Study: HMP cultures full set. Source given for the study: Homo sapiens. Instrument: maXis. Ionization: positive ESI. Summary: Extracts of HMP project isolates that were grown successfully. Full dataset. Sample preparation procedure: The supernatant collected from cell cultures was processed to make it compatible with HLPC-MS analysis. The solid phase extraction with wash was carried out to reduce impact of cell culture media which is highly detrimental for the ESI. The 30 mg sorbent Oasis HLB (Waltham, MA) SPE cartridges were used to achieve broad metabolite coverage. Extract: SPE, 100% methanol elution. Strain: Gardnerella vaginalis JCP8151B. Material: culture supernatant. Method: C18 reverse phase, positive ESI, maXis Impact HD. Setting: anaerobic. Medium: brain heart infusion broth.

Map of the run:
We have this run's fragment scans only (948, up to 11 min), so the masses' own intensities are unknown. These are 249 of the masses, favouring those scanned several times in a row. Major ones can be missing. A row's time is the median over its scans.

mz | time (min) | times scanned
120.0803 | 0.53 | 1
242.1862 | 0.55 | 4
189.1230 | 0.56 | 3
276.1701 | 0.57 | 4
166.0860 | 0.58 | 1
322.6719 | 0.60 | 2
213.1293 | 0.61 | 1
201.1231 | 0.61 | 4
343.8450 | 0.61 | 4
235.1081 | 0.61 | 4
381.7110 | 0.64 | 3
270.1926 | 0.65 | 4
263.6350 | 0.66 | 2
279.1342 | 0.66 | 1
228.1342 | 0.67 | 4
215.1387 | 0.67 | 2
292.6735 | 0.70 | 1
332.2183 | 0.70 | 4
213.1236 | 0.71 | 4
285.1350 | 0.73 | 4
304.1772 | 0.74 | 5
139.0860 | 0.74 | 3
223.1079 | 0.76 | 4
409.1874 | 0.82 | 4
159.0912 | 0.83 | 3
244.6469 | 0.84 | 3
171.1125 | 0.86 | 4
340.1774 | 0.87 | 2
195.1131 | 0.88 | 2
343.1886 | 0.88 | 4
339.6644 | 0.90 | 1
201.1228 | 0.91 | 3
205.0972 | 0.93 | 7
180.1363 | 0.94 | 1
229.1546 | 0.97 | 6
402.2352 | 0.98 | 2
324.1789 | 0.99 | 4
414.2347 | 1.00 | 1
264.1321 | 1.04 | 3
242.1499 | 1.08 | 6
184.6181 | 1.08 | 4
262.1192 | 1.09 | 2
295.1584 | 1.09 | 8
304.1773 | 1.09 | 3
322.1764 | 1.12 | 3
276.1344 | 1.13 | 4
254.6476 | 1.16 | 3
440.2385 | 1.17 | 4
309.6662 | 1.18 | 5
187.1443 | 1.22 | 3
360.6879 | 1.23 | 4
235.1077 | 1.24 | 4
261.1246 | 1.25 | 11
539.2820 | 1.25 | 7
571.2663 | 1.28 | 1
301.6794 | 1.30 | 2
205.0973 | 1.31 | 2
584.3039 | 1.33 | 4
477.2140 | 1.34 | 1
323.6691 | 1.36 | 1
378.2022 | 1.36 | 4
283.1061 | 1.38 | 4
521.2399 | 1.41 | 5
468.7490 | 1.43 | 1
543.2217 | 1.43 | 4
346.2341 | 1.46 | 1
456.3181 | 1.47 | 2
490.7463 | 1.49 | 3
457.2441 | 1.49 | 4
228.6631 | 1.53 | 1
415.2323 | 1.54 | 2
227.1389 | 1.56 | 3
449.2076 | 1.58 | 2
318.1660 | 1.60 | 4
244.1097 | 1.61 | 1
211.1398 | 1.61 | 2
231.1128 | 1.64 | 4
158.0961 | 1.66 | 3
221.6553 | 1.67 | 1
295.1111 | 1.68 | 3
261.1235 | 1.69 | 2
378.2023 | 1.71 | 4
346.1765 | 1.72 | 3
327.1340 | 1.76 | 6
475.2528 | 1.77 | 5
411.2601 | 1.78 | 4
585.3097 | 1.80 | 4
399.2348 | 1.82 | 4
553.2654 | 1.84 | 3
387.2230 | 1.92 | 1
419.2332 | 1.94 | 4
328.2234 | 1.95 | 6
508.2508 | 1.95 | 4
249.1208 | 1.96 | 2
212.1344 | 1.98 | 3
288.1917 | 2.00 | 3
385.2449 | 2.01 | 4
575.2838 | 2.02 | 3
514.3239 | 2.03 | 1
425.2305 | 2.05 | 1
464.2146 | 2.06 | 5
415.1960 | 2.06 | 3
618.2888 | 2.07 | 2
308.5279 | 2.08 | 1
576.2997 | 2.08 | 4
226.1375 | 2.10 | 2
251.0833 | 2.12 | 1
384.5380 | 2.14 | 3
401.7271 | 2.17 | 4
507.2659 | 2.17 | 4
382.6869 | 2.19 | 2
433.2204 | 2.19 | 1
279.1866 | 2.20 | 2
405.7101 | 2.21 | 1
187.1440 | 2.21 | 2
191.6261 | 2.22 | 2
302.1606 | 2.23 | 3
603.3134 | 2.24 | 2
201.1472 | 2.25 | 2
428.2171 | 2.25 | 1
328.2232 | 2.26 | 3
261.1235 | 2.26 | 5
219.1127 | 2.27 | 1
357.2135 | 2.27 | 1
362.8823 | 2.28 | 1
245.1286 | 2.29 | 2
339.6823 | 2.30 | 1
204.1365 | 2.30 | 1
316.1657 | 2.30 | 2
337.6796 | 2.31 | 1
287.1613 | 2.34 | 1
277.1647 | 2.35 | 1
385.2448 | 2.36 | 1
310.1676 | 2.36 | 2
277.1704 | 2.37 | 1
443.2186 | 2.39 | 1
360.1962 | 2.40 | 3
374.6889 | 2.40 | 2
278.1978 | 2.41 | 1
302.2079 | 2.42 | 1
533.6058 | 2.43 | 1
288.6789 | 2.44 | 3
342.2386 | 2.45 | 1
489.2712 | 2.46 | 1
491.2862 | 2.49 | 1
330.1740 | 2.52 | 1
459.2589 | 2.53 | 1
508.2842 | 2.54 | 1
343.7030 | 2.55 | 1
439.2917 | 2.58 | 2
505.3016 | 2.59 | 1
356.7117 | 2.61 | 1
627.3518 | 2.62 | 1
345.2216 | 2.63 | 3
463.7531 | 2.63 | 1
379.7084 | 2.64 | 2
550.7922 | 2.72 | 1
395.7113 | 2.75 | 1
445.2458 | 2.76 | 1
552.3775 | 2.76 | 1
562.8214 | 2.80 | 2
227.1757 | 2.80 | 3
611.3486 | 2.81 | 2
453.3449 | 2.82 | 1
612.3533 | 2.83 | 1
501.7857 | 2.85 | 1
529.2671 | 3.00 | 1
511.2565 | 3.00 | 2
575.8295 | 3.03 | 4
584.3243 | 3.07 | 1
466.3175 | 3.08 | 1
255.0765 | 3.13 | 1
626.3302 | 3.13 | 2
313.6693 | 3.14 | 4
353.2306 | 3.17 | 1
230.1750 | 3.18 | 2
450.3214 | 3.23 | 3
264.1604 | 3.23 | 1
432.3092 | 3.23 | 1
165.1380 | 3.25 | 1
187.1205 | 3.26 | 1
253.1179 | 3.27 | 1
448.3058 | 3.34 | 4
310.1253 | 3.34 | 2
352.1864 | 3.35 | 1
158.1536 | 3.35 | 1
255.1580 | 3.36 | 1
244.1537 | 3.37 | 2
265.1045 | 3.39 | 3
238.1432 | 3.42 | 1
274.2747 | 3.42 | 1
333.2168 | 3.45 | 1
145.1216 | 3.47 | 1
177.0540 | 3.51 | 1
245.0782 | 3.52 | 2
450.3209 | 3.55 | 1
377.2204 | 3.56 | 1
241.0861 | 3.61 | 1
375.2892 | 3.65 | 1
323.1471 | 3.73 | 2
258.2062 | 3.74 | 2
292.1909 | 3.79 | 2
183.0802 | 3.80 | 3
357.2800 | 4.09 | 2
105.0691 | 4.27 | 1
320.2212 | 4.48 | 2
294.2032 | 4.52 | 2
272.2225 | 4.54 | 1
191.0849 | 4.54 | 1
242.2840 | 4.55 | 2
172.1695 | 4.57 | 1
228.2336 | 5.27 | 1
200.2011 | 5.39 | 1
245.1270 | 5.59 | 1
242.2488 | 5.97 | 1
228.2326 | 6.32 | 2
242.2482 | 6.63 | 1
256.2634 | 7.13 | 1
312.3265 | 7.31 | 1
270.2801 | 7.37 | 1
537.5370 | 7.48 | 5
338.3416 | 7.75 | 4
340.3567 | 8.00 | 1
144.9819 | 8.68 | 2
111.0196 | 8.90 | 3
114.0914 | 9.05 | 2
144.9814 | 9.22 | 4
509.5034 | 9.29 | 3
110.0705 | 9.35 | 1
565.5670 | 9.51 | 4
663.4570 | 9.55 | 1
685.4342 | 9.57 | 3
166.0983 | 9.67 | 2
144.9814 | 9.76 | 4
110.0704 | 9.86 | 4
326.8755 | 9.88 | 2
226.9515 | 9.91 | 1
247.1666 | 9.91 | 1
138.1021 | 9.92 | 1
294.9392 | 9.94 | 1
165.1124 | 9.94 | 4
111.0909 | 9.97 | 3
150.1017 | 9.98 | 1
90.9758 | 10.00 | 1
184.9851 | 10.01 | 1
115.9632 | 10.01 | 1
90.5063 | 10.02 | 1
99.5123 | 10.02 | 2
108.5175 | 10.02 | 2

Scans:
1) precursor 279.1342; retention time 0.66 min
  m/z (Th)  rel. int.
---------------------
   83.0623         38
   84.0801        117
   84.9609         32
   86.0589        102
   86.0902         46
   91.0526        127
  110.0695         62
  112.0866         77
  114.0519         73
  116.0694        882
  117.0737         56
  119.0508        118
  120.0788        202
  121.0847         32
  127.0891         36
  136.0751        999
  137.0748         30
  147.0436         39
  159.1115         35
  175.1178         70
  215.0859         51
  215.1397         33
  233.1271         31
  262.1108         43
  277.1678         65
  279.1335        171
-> Likely tyrosyl-proline, NC(Cc1ccc(O)cc1)C(=O)N1CCCC1C(=O)O or a close isomer (C14H18N2O4, [M+H]+). Confidence 0.75.

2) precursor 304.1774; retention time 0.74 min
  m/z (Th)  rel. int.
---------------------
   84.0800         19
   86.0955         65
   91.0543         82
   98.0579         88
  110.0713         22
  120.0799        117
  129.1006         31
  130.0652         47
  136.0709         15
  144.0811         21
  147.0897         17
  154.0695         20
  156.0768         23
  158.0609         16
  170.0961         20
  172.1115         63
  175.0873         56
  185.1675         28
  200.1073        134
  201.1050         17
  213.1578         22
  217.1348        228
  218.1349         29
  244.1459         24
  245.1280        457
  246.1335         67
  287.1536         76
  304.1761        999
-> Assigned ions: 245.1280 C14H17N2O2+, 200.1073 C13H14NO+, 91.0543 C7H7+, 86.0955 C5H12N+. Likely N=C(N)NCCCC1NC(=O)C(Cc2ccccc2)NC1=O or a close isomer (C15H21N5O2, [M+H]+). Confidence 0.77.

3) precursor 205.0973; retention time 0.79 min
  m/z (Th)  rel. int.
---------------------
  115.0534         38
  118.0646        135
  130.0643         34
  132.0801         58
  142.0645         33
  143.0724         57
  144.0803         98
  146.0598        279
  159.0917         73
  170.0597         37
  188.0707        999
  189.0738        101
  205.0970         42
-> Tryptophan, C11H12N2O2, [M+H]+, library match (level 2). SMILES NC(Cc1c[nH]c2ccccc12)C(=O)O The isomer O=C(O)CNCc1c[nH]c2ccccc12 fits about as well.

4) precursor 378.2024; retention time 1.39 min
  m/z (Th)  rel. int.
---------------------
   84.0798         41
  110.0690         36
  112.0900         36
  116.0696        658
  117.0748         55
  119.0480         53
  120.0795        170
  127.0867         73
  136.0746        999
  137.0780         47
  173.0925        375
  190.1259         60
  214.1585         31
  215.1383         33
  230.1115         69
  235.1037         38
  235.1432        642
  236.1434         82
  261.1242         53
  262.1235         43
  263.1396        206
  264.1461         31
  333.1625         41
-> Fragment formulas: 235.1432 C13H19N2O2+, 136.0746 C8H10NO+, 116.0696 C5H10NO2+. [M+H]+ of C19H27N3O5; a weak lead is Tyr-Val-Pro, CC(C)C(NC(=O)C(N)Cc1ccc(O)cc1)C(=O)N1CCCC1C(=O)O or something close to it. Confidence 0.67. Class: Carboxylic acids and derivatives.

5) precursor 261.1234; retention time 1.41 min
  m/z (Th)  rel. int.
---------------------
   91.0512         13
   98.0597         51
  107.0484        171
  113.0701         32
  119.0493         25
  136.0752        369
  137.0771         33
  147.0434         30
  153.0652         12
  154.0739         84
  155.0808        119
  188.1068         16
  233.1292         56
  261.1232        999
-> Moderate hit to cyclo(tyrosyl-prolyl), c1(CC2N=C(O)C3CCCN3C2=O)ccc(O)cc1; C14H16N2O3 as [M+H]+. The formula is firmer than the structure.

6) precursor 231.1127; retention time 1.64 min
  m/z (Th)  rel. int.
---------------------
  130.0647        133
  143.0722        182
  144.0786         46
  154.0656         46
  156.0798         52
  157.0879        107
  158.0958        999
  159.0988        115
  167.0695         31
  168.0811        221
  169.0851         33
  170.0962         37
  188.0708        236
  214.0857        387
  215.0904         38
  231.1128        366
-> Level 2: Tetrahydroharman-3-carboxylic acid | C13H14N2O2 | [M+H]+ | CC1NC(C(=O)O)Cc2c1[nH]c1ccccc21

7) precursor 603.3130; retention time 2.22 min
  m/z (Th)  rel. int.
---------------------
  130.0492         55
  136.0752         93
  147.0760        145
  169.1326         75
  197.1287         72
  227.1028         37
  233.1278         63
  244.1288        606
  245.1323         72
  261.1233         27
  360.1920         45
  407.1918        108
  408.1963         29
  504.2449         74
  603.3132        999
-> Assigned product ions: 407.1918 C19H27N4O6+, 244.1288 C10H18N3O4+, 147.0760 C5H11N2O3+. Likely CC(C)C(N)C(=O)N1CCCC1C(=O)NC(Cc1ccc(O)cc1)C(=O)N1CCCC1C(=O)NC(CCC(N)=O)C(=O)O or a close isomer (C29H42N6O8, [M+H]+). Confidence 0.77. Class: Polypeptides.

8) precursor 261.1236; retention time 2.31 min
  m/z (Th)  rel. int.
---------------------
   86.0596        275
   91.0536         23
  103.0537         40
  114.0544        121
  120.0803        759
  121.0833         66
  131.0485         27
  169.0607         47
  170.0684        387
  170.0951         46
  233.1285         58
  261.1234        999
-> Neutral losses: CO (carbon monoxide) to 233.1285. C14H16N2O3, [M+H]+: cyclo(Phe-4-Hyp) or an isomer (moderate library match). O=C1NC(Cc2ccccc2)C(=O)N2CC(O)CC12

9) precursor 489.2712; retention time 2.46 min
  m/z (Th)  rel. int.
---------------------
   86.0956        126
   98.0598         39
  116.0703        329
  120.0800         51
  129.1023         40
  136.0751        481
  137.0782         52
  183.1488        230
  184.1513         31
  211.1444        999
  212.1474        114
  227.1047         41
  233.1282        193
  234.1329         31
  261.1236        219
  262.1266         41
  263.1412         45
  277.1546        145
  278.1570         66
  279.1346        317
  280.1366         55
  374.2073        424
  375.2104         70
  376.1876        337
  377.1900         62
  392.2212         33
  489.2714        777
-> Assigned ions: 374.2073 C20H28N3O4+, 211.1444 C11H19N2O2+, 136.0751 C8H10NO+. [M+H]+ of C25H36N4O6; a weak lead is CC(C)CC(N)C(=O)N1CCCC1C(=O)NC(Cc1ccc(O)cc1)C(=O)N1CCCC1C(=O)O or something close to it. Confidence 0.52.
Chance of each structure for C25H36N4O6 [M+H]+: CC(C)CC(N)C(=O)N1CCCC1C(=O)NC(Cc1ccc(O)cc1)C(=O)N1CCCC1C(=O)O 0.34; CCC(C)C(N)C(=O)N1CCCC1C(=O)NC(Cc1ccc(O)cc1)C(=O)N1CCCC1C(=O)O (in silico) 0.06; not listed 0.60

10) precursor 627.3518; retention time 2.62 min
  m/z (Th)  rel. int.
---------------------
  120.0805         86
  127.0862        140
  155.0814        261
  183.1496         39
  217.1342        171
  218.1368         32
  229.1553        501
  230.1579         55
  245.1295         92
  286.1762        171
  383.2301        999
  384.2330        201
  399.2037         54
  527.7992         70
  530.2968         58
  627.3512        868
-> Peaks explained: 229.1553 C11H21N2O3+, 217.1342 C13H17N2O+, 155.0814 C7H11N2O2+. Likely Isoleucine, L-prolyl-phenylalanyl-prolylglycyl-prolyl-, CCC(C)C(NC(=O)C1CCCN1C(=O)CNC(=O)C1CCCN1C(=O)C(Cc1ccccc1)NC(=O)C1CCCN1)C(=O)O or a close isomer (C32H46N6O7, [M+H]+). Confidence 0.71.

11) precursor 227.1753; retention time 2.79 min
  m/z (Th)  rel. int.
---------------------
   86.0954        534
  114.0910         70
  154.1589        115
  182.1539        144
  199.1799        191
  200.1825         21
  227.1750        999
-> Mass differences fit CO to 199.1799, CH3NO to 182.1539. Assigned ions: 199.1799 C11H23N2O+, 182.1539 C11H20NO+, 86.0954 C5H12N+. [M+H]+ of C12H22N2O2; a weak lead is Cyclo(L-leucyl-leucyl), CC(C)CC1NC(=O)C(CC(C)C)NC1=O or something close to it. Confidence 0.51. Class: Carboxylic acids and derivatives.

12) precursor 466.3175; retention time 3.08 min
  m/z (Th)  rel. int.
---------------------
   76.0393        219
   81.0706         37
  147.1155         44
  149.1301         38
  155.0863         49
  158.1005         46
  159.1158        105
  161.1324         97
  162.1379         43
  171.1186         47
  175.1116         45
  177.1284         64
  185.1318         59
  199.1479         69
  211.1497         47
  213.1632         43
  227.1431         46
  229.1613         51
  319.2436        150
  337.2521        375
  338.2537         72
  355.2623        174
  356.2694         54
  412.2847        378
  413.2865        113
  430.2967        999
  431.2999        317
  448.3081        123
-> Assigned product ions: 430.2967 C26H40NO4+, 412.2847 C26H38NO3+. [M+H]+ of C26H43NO6. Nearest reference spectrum glycohyocholic acid, CC(CCC(=O)NCC(=O)O)C1CCC2C3C(O)C(O)C4CC(O)CCC4(C)C3CCC12C; the fit is partial, so an isomer is as likely. Could also be glycocholic acid (CC(CCC(=O)NCC(=O)O)C1CCC2C3C(O)CC4CC(O)CCC4(C)C3CC(O)C12C). Belongs to Lipids and lipid-like molecules > Steroids and steroid derivatives.

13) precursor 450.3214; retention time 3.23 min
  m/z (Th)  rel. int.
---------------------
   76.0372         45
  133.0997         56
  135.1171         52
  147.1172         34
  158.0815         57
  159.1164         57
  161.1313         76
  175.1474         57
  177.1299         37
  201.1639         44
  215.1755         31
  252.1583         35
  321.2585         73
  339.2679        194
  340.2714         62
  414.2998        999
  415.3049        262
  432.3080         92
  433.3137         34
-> Tentative: Glycoursodeoxycholic acid (C26H43NO5, [M+H]+), CC(CCC(=O)NCC(=O)O)C1CCC2C3C(O)CC4CC(O)CCC4(C)C3CCC12C, or a close isomer. The spectrum does not separate it from glycodeoxycholic acid (CC(CCC(=O)NCC(=O)O)C1CCC2C3CCC4CC(O)CCC4(C)C3CC(O)C12C). (Lipids and lipid-like molecules > Steroids and steroid derivatives)

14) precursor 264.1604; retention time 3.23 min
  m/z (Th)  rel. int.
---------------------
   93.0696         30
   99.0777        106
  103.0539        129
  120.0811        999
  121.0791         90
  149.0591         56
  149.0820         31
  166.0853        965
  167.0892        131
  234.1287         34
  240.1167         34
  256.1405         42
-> Assigned ions: 166.0853 C9H12NO2+, 149.0591 C9H9O2+, 103.0539 C8H7+. C15H21NO3, [M+H]+: Phe-C6:0 or an isomer (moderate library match). CCCCCC(=O)NC(Cc1ccccc1)C(=O)O

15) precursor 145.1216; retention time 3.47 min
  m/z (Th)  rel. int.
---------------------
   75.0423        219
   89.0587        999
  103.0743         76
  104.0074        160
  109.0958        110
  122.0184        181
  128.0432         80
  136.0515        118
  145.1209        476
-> Mass differences fit C4H8 to 89.0587. [M+H]+ of C8H16O2; best candidate, uncertain: octanoate, CCCCCCCC(=O)O. A better scan would help confirm this. Confidence 0.50.
Chance of each structure for C8H16O2 [M+H]+: octanoate, CCCCCCCC(=O)O 0.50; Methyl heptanoate, CCCCCCC(=O)OC 0.06; 6-Methylheptanoic acid, CC(C)CCCCC(=O)O 0.05; 2-Methylheptanoic acid, CCCCCC(C)C(=O)O 0.04; not listed 0.35

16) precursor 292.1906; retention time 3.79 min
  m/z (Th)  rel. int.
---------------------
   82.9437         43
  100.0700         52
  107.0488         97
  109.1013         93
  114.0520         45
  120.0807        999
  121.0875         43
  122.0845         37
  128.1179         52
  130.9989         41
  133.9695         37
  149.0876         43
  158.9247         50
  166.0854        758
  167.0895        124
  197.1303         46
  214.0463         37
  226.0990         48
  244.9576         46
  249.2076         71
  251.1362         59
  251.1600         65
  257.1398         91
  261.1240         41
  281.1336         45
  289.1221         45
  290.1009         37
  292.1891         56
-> Likely Phe-C8:0, CCCCCCCC(=O)NC(Cc1ccccc1)C(=O)O or a close isomer (C17H25NO3, [M+H]+). Confidence 0.70. Class: Carboxylic acids and derivatives. A better scan would help confirm this.
Chance of each structure for C17H25NO3 [M+H]+: Phe-C8:0, CCCCCCCC(=O)NC(Cc1ccccc1)C(=O)O 0.38; not listed 0.62

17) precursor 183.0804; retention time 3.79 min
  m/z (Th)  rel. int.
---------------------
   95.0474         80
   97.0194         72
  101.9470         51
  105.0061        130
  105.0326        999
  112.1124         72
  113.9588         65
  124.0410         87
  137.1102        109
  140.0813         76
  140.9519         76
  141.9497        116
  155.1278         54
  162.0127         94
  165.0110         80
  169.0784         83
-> Mass differences fit C6H6 to 105.0326. [M+H]+ of C13H10O; a weak lead is Benzophenone, O=C(c1ccccc1)c1ccccc1 or something close to it. Confidence 0.63. Class: Benzene and substituted derivatives.
Chance of each structure for C13H10O [M+H]+: Benzophenone, O=C(c1ccccc1)c1ccccc1 0.43; not listed 0.57

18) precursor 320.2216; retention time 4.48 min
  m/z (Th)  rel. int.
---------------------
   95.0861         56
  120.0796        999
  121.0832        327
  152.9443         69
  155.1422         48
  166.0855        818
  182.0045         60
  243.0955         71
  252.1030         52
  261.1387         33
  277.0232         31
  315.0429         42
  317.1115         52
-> Likely Phe-C10:0, CCCCCCCCCC(=O)NC(Cc1ccccc1)C(=O)O or a close isomer (C19H29NO3, [M+H]+). Confidence 0.70. Class: Carboxylic acids and derivatives. A better scan would help confirm this.
Chance of each structure for C19H29NO3 [M+H]+: Phe-C10:0, CCCCCCCCCC(=O)NC(Cc1ccccc1)C(=O)O 0.38; 2-(3,7-dimethyloctanoylamino)-3-phenylpropanoic acid, CC(C)CCCC(C)CC(=O)NC(Cc1ccccc1)C(=O)O 0.11; not listed 0.51

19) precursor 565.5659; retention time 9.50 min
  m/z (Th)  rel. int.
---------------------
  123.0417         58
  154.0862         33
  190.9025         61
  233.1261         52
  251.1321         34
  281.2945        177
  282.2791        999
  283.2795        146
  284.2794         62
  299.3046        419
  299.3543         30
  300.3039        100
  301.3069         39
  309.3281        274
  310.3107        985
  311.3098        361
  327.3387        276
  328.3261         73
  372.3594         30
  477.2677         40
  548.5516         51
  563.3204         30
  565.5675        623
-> Likely N-[2-(hexadecanoylamino)ethyl]octadecanamide, CCCCCCCCCCCCCCCCCC(=O)NCCNC(=O)CCCCCCCCCCCCCCC or a close isomer (C36H72N2O2, [M+H]+). Confidence 0.76. Class: Fatty Acyls.

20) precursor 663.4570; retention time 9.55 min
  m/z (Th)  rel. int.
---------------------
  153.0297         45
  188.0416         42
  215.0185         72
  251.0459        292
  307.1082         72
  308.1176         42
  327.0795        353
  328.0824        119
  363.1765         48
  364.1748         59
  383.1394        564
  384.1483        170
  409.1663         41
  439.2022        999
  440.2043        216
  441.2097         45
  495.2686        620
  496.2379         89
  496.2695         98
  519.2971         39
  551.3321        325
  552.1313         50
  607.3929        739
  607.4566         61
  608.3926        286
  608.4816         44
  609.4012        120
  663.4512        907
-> Mass differences fit C4H8 to 607.3929. Assigned product ions: 609.4012 C38H58O4P+, 607.3929 C38H56O4P+, 439.2022 C26H32O4P+, 383.1394 C22H24O4P+, 307.1082 C16H20O4P+, 251.0459 C12H12O4P+. Likely Tris(2,4-di-tert-butylphenyl)phosphate, CC(C)(C)c1ccc(OP(=O)(Oc2ccc(C(C)(C)C)cc2C(C)(C)C)Oc2ccc(C(C)(C)C)cc2C(C)(C)C)c(C(C)(C)C)c1 (C42H63O4P, [M+H]+). Confidence 0.72. Class: Organic phosphoric acids and derivatives.
Chance of each structure for C42H63O4P [M+H]+: Tris(2,4-di-tert-butylphenyl)phosphate, CC(C)(C)c1ccc(OP(=O)(Oc2ccc(C(C)(C)C)cc2C(C)(C)C)Oc2ccc(C(C)(C)C)cc2C(C)(C)C)c(C(C)(C)C)c1 0.72; not listed 0.28

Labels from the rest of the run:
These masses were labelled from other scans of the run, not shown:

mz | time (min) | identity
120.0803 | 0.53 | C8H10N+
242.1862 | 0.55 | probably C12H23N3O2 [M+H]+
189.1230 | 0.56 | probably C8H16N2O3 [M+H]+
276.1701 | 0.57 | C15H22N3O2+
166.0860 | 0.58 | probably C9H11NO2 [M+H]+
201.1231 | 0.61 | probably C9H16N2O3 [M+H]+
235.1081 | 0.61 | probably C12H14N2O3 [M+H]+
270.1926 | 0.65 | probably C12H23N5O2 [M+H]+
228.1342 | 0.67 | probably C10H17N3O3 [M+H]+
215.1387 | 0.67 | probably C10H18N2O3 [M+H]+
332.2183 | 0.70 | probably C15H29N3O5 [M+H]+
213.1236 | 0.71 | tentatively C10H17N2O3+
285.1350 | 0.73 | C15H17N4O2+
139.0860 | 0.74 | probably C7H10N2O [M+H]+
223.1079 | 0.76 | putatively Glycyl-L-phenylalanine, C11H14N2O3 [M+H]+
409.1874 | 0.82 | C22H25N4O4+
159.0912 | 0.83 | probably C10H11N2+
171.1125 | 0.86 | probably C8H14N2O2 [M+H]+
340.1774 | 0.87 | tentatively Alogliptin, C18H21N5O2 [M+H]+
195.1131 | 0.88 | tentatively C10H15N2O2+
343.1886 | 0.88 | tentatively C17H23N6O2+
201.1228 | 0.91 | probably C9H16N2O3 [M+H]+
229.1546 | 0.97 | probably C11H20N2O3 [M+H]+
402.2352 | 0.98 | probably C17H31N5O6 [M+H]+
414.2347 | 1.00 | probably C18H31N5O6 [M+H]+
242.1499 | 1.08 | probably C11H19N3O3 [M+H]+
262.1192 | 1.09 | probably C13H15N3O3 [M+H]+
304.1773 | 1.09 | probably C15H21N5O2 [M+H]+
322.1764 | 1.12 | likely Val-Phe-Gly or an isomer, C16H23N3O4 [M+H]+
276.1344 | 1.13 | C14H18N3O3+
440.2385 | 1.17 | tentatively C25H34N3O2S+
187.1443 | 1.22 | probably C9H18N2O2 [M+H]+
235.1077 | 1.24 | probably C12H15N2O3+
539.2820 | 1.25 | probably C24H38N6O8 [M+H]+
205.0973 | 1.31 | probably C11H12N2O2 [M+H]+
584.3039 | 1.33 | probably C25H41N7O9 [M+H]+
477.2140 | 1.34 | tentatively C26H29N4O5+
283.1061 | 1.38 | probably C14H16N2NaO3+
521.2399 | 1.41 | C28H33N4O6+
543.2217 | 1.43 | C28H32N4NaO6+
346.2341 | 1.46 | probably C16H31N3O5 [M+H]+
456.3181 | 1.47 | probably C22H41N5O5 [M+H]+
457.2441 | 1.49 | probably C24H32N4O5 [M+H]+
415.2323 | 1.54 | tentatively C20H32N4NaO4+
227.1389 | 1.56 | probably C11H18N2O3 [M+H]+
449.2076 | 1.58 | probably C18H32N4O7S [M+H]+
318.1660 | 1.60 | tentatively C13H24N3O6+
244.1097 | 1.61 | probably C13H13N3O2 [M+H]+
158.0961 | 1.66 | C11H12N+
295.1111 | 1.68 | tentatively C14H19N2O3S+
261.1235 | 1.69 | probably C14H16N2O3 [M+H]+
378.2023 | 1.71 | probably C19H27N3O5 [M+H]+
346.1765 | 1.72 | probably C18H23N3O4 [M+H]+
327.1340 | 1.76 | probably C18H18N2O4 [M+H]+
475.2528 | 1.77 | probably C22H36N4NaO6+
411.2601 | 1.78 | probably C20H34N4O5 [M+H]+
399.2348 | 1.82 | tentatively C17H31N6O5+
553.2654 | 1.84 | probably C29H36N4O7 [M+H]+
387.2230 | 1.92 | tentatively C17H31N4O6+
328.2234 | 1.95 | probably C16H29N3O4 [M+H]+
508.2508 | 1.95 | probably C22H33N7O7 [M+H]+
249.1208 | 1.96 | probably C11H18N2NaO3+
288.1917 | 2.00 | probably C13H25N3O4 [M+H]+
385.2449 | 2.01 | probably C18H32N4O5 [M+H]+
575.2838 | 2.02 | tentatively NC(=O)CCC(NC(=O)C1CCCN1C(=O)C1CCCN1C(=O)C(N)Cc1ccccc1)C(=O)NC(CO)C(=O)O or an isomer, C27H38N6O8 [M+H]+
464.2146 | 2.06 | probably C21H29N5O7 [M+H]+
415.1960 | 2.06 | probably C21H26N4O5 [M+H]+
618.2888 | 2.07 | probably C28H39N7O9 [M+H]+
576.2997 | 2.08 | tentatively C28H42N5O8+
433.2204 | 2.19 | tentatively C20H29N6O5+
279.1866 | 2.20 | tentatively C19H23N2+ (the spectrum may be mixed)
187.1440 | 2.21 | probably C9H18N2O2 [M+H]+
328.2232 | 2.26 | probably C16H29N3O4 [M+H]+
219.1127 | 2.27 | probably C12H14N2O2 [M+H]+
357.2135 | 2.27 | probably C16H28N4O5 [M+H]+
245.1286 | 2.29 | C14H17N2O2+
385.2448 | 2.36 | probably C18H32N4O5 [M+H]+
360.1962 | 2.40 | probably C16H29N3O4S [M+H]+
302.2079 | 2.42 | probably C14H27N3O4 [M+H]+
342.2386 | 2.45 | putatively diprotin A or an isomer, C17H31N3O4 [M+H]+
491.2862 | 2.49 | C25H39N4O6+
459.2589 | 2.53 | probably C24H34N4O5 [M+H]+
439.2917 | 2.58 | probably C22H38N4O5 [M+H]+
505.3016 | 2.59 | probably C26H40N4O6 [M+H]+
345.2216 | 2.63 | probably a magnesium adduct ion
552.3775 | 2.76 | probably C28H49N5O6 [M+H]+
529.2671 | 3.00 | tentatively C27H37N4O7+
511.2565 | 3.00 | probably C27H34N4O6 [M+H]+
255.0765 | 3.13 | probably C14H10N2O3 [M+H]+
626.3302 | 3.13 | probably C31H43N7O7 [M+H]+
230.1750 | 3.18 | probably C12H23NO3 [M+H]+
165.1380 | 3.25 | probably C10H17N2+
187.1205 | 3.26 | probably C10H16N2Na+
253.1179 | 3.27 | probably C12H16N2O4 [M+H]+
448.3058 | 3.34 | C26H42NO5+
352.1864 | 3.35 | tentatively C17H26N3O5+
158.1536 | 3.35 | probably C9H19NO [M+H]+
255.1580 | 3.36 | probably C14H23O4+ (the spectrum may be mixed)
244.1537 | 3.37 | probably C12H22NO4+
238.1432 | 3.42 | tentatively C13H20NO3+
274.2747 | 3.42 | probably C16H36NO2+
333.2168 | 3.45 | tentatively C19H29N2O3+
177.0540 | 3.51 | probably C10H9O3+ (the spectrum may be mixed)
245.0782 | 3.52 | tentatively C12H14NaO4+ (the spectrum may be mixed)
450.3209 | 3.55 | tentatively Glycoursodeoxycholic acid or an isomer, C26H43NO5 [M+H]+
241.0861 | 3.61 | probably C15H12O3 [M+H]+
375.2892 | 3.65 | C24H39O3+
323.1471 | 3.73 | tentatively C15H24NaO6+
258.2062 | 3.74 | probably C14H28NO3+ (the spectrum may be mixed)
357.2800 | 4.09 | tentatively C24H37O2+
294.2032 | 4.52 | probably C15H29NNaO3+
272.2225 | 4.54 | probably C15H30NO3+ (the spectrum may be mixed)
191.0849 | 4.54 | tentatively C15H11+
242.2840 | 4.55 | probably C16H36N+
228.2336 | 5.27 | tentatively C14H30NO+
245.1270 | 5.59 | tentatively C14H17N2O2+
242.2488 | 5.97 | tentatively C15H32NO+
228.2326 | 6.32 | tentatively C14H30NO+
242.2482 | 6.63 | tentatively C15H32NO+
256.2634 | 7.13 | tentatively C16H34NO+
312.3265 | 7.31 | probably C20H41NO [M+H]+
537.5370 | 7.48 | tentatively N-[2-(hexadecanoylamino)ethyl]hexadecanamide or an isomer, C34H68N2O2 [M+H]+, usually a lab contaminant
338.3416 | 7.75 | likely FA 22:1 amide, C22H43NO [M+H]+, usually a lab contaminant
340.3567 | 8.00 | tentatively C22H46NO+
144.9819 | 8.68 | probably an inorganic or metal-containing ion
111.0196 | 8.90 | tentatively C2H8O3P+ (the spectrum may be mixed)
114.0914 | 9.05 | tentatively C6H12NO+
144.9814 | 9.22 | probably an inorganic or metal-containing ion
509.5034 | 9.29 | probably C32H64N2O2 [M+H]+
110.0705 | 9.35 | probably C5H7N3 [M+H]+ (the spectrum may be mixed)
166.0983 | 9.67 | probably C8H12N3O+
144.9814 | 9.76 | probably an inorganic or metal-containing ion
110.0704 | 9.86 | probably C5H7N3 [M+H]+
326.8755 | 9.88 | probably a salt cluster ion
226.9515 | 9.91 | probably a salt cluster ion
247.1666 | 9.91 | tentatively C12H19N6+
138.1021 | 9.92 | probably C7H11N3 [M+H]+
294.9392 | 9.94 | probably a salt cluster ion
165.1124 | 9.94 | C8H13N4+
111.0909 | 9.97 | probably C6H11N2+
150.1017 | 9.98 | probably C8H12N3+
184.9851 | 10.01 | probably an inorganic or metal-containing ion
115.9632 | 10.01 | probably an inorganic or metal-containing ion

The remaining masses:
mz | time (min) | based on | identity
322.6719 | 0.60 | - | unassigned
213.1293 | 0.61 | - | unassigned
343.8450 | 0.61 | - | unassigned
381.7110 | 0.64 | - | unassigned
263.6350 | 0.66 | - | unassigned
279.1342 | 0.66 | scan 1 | likely tyrosyl-proline or an isomer, C14H18N2O4 [M+H]+
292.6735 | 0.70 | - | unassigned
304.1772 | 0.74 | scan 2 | likely N=C(N)NCCCC1NC(=O)C(Cc2ccccc2)NC1=O or an isomer, C15H21N5O2 [M+H]+
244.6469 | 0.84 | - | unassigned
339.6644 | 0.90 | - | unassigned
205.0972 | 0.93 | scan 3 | putatively Tryptophan or an isomer, C11H12N2O2 [M+H]+
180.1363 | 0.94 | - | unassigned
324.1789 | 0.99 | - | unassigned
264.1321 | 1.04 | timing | probably [M+Na]+ of the molecule that gives 242.1499 (C11H19N3O3)
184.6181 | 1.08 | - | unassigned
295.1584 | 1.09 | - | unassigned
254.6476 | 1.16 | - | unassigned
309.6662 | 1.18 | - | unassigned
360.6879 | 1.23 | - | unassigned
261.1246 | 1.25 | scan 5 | tentatively cyclo(tyrosyl-prolyl) or an isomer, C14H16N2O3 [M+H]+
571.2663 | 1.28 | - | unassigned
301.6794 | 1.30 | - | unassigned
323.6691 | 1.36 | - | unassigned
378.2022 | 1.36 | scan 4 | tentatively Tyr-Val-Pro or an isomer, C19H27N3O5 [M+H]+
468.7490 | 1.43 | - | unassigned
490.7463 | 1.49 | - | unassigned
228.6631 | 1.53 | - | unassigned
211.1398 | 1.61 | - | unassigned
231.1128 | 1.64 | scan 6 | putatively Tetrahydroharman-3-carboxylic acid, C13H14N2O2 [M+H]+
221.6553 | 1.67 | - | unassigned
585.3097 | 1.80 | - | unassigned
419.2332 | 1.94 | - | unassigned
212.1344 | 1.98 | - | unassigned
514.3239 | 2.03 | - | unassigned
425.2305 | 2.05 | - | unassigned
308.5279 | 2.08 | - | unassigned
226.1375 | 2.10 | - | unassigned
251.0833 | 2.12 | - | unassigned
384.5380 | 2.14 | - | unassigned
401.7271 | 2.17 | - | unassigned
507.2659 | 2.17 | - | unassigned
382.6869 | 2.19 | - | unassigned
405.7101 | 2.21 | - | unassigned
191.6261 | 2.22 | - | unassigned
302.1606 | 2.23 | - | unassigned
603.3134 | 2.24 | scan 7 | likely CC(C)C(N)C(=O)N1CCCC1C(=O)NC(Cc1ccc(O)cc1)C(=O)N1CCCC1C(=O)NC(CCC(N)=O)C(=O)O or an isomer, C29H42N6O8 [M+H]+
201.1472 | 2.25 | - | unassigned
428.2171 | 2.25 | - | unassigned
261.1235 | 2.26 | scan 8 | tentatively cyclo(Phe-4-Hyp) or an isomer, C14H16N2O3 [M+H]+
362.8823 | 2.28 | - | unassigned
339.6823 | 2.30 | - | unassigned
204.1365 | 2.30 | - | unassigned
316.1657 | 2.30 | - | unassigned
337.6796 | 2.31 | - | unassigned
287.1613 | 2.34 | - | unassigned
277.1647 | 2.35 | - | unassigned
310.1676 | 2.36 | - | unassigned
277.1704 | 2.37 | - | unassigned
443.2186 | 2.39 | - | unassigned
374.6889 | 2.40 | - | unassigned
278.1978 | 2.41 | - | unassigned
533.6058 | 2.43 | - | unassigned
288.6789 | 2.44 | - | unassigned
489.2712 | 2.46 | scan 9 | tentatively CC(C)CC(N)C(=O)N1CCCC1C(=O)NC(Cc1ccc(O)cc1)C(=O)N1CCCC1C(=O)O or an isomer, C25H36N4O6 [M+H]+
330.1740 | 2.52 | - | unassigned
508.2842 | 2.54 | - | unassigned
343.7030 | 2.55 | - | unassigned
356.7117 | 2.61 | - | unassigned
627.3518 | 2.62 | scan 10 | likely Isoleucine, L-prolyl-phenylalanyl-prolylglycyl-prolyl- or an isomer, C32H46N6O7 [M+H]+
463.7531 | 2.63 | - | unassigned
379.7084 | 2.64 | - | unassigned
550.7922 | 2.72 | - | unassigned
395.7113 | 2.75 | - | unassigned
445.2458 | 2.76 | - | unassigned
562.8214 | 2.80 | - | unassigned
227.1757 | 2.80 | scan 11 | tentatively Cyclo(L-leucyl-leucyl) or an isomer, C12H22N2O2 [M+H]+
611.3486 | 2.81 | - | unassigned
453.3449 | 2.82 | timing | probably [2M+H]+ of the molecule that gives 227.1757 (tentatively Cyclo(L-leucyl-leucyl) or an isomer)
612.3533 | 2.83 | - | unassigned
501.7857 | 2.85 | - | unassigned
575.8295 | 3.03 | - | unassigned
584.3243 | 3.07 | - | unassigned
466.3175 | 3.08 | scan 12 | tentatively glycohyocholic acid or an isomer, C26H43NO6 [M+H]+
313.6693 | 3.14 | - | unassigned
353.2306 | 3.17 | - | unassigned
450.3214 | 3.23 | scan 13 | tentatively Glycoursodeoxycholic acid or an isomer, C26H43NO5 [M+H]+
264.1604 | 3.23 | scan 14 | tentatively Phe-C6:0 or an isomer, C15H21NO3 [M+H]+
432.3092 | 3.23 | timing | probably [M+H-H2O]+ of the molecule that gives 450.3214 (tentatively Glycoursodeoxycholic acid or an isomer)
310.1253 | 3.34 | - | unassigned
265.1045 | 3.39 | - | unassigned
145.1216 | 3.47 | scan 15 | tentatively octanoate, C8H16O2 [M+H]+
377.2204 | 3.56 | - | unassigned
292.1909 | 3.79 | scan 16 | likely Phe-C8:0 or an isomer, C17H25NO3 [M+H]+
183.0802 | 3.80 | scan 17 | tentatively Benzophenone or an isomer, C13H10O [M+H]+, usually a lab contaminant
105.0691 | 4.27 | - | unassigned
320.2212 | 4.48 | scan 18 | likely Phe-C10:0 or an isomer, C19H29NO3 [M+H]+
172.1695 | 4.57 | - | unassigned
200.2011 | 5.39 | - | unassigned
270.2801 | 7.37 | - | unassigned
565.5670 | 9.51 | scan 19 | likely N-[2-(hexadecanoylamino)ethyl]octadecanamide or an isomer, C36H72N2O2 [M+H]+, usually a lab contaminant
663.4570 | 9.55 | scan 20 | likely Tris(2,4-di-tert-butylphenyl)phosphate, C42H63O4P [M+H]+, usually a lab contaminant
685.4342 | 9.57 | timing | probably [M+Na]+ of the molecule that gives 663.4570 (likely Tris(2,4-di-tert-butylphenyl)phosphate), usually a lab contaminant
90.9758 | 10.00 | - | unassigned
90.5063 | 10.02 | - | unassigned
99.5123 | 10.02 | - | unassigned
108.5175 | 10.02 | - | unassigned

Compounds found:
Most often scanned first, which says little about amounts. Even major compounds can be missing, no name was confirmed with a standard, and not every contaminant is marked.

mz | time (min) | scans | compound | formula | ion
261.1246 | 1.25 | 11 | tentatively cyclo(tyrosyl-prolyl) or an isomer | C14H16N2O3 | [M+H]+
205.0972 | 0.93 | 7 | putatively Tryptophan or an isomer | C11H12N2O2 | [M+H]+
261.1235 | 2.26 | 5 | tentatively cyclo(Phe-4-Hyp) or an isomer | C14H16N2O3 | [M+H]+
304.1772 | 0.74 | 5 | likely N=C(N)NCCCC1NC(=O)C(Cc2ccccc2)NC1=O or an isomer | C15H21N5O2 | [M+H]+
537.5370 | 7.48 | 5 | tentatively N-[2-(hexadecanoylamino)ethyl]hexadecanamide or an isomer, usually a lab contaminant | C34H68N2O2 | [M+H]+
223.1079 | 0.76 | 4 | putatively Glycyl-L-phenylalanine | C11H14N2O3 | [M+H]+
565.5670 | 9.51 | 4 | likely N-[2-(hexadecanoylamino)ethyl]octadecanamide or an isomer, usually a lab contaminant | C36H72N2O2 | [M+H]+
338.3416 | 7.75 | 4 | likely FA 22:1 amide, usually a lab contaminant | C22H43NO | [M+H]+
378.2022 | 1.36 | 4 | tentatively Tyr-Val-Pro or an isomer | C19H27N3O5 | [M+H]+
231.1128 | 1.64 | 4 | putatively Tetrahydroharman-3-carboxylic acid | C13H14N2O2 | [M+H]+
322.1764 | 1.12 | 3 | likely Val-Phe-Gly or an isomer | C16H23N3O4 | [M+H]+
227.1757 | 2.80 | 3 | tentatively Cyclo(L-leucyl-leucyl) or an isomer | C12H22N2O2 | [M+H]+
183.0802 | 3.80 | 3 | tentatively Benzophenone or an isomer, usually a lab contaminant | C13H10O | [M+H]+
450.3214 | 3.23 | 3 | tentatively Glycoursodeoxycholic acid or an isomer | C26H43NO5 | [M+H]+
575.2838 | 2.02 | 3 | tentatively NC(=O)CCC(NC(=O)C1CCCN1C(=O)C1CCCN1C(=O)C(N)Cc1ccccc1)C(=O)NC(CO)C(=O)O or an isomer | C27H38N6O8 | [M+H]+
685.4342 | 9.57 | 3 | likely Tris(2,4-di-tert-butylphenyl)phosphate, usually a lab contaminant | C42H63O4P | probably [M+Na]+
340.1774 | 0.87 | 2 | tentatively Alogliptin | C18H21N5O2 | [M+H]+
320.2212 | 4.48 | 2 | likely Phe-C10:0 or an isomer | C19H29NO3 | [M+H]+
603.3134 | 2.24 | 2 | likely CC(C)C(N)C(=O)N1CCCC1C(=O)NC(Cc1ccc(O)cc1)C(=O)N1CCCC1C(=O)NC(CCC(N)=O)C(=O)O or an isomer | C29H42N6O8 | [M+H]+
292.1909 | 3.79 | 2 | likely Phe-C8:0 or an isomer | C17H25NO3 | [M+H]+
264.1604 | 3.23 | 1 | tentatively Phe-C6:0 or an isomer | C15H21NO3 | [M+H]+
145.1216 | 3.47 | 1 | tentatively octanoate | C8H16O2 | [M+H]+
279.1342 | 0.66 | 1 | likely tyrosyl-proline or an isomer | C14H18N2O4 | [M+H]+
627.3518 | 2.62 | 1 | likely Isoleucine, L-prolyl-phenylalanyl-prolylglycyl-prolyl- or an isomer | C32H46N6O7 | [M+H]+
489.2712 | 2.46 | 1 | tentatively CC(C)CC(N)C(=O)N1CCCC1C(=O)NC(Cc1ccc(O)cc1)C(=O)N1CCCC1C(=O)O or an isomer | C25H36N4O6 | [M+H]+
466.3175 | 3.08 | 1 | tentatively glycohyocholic acid or an isomer | C26H43NO6 | [M+H]+
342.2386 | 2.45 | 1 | putatively diprotin A or an isomer | C17H31N3O4 | [M+H]+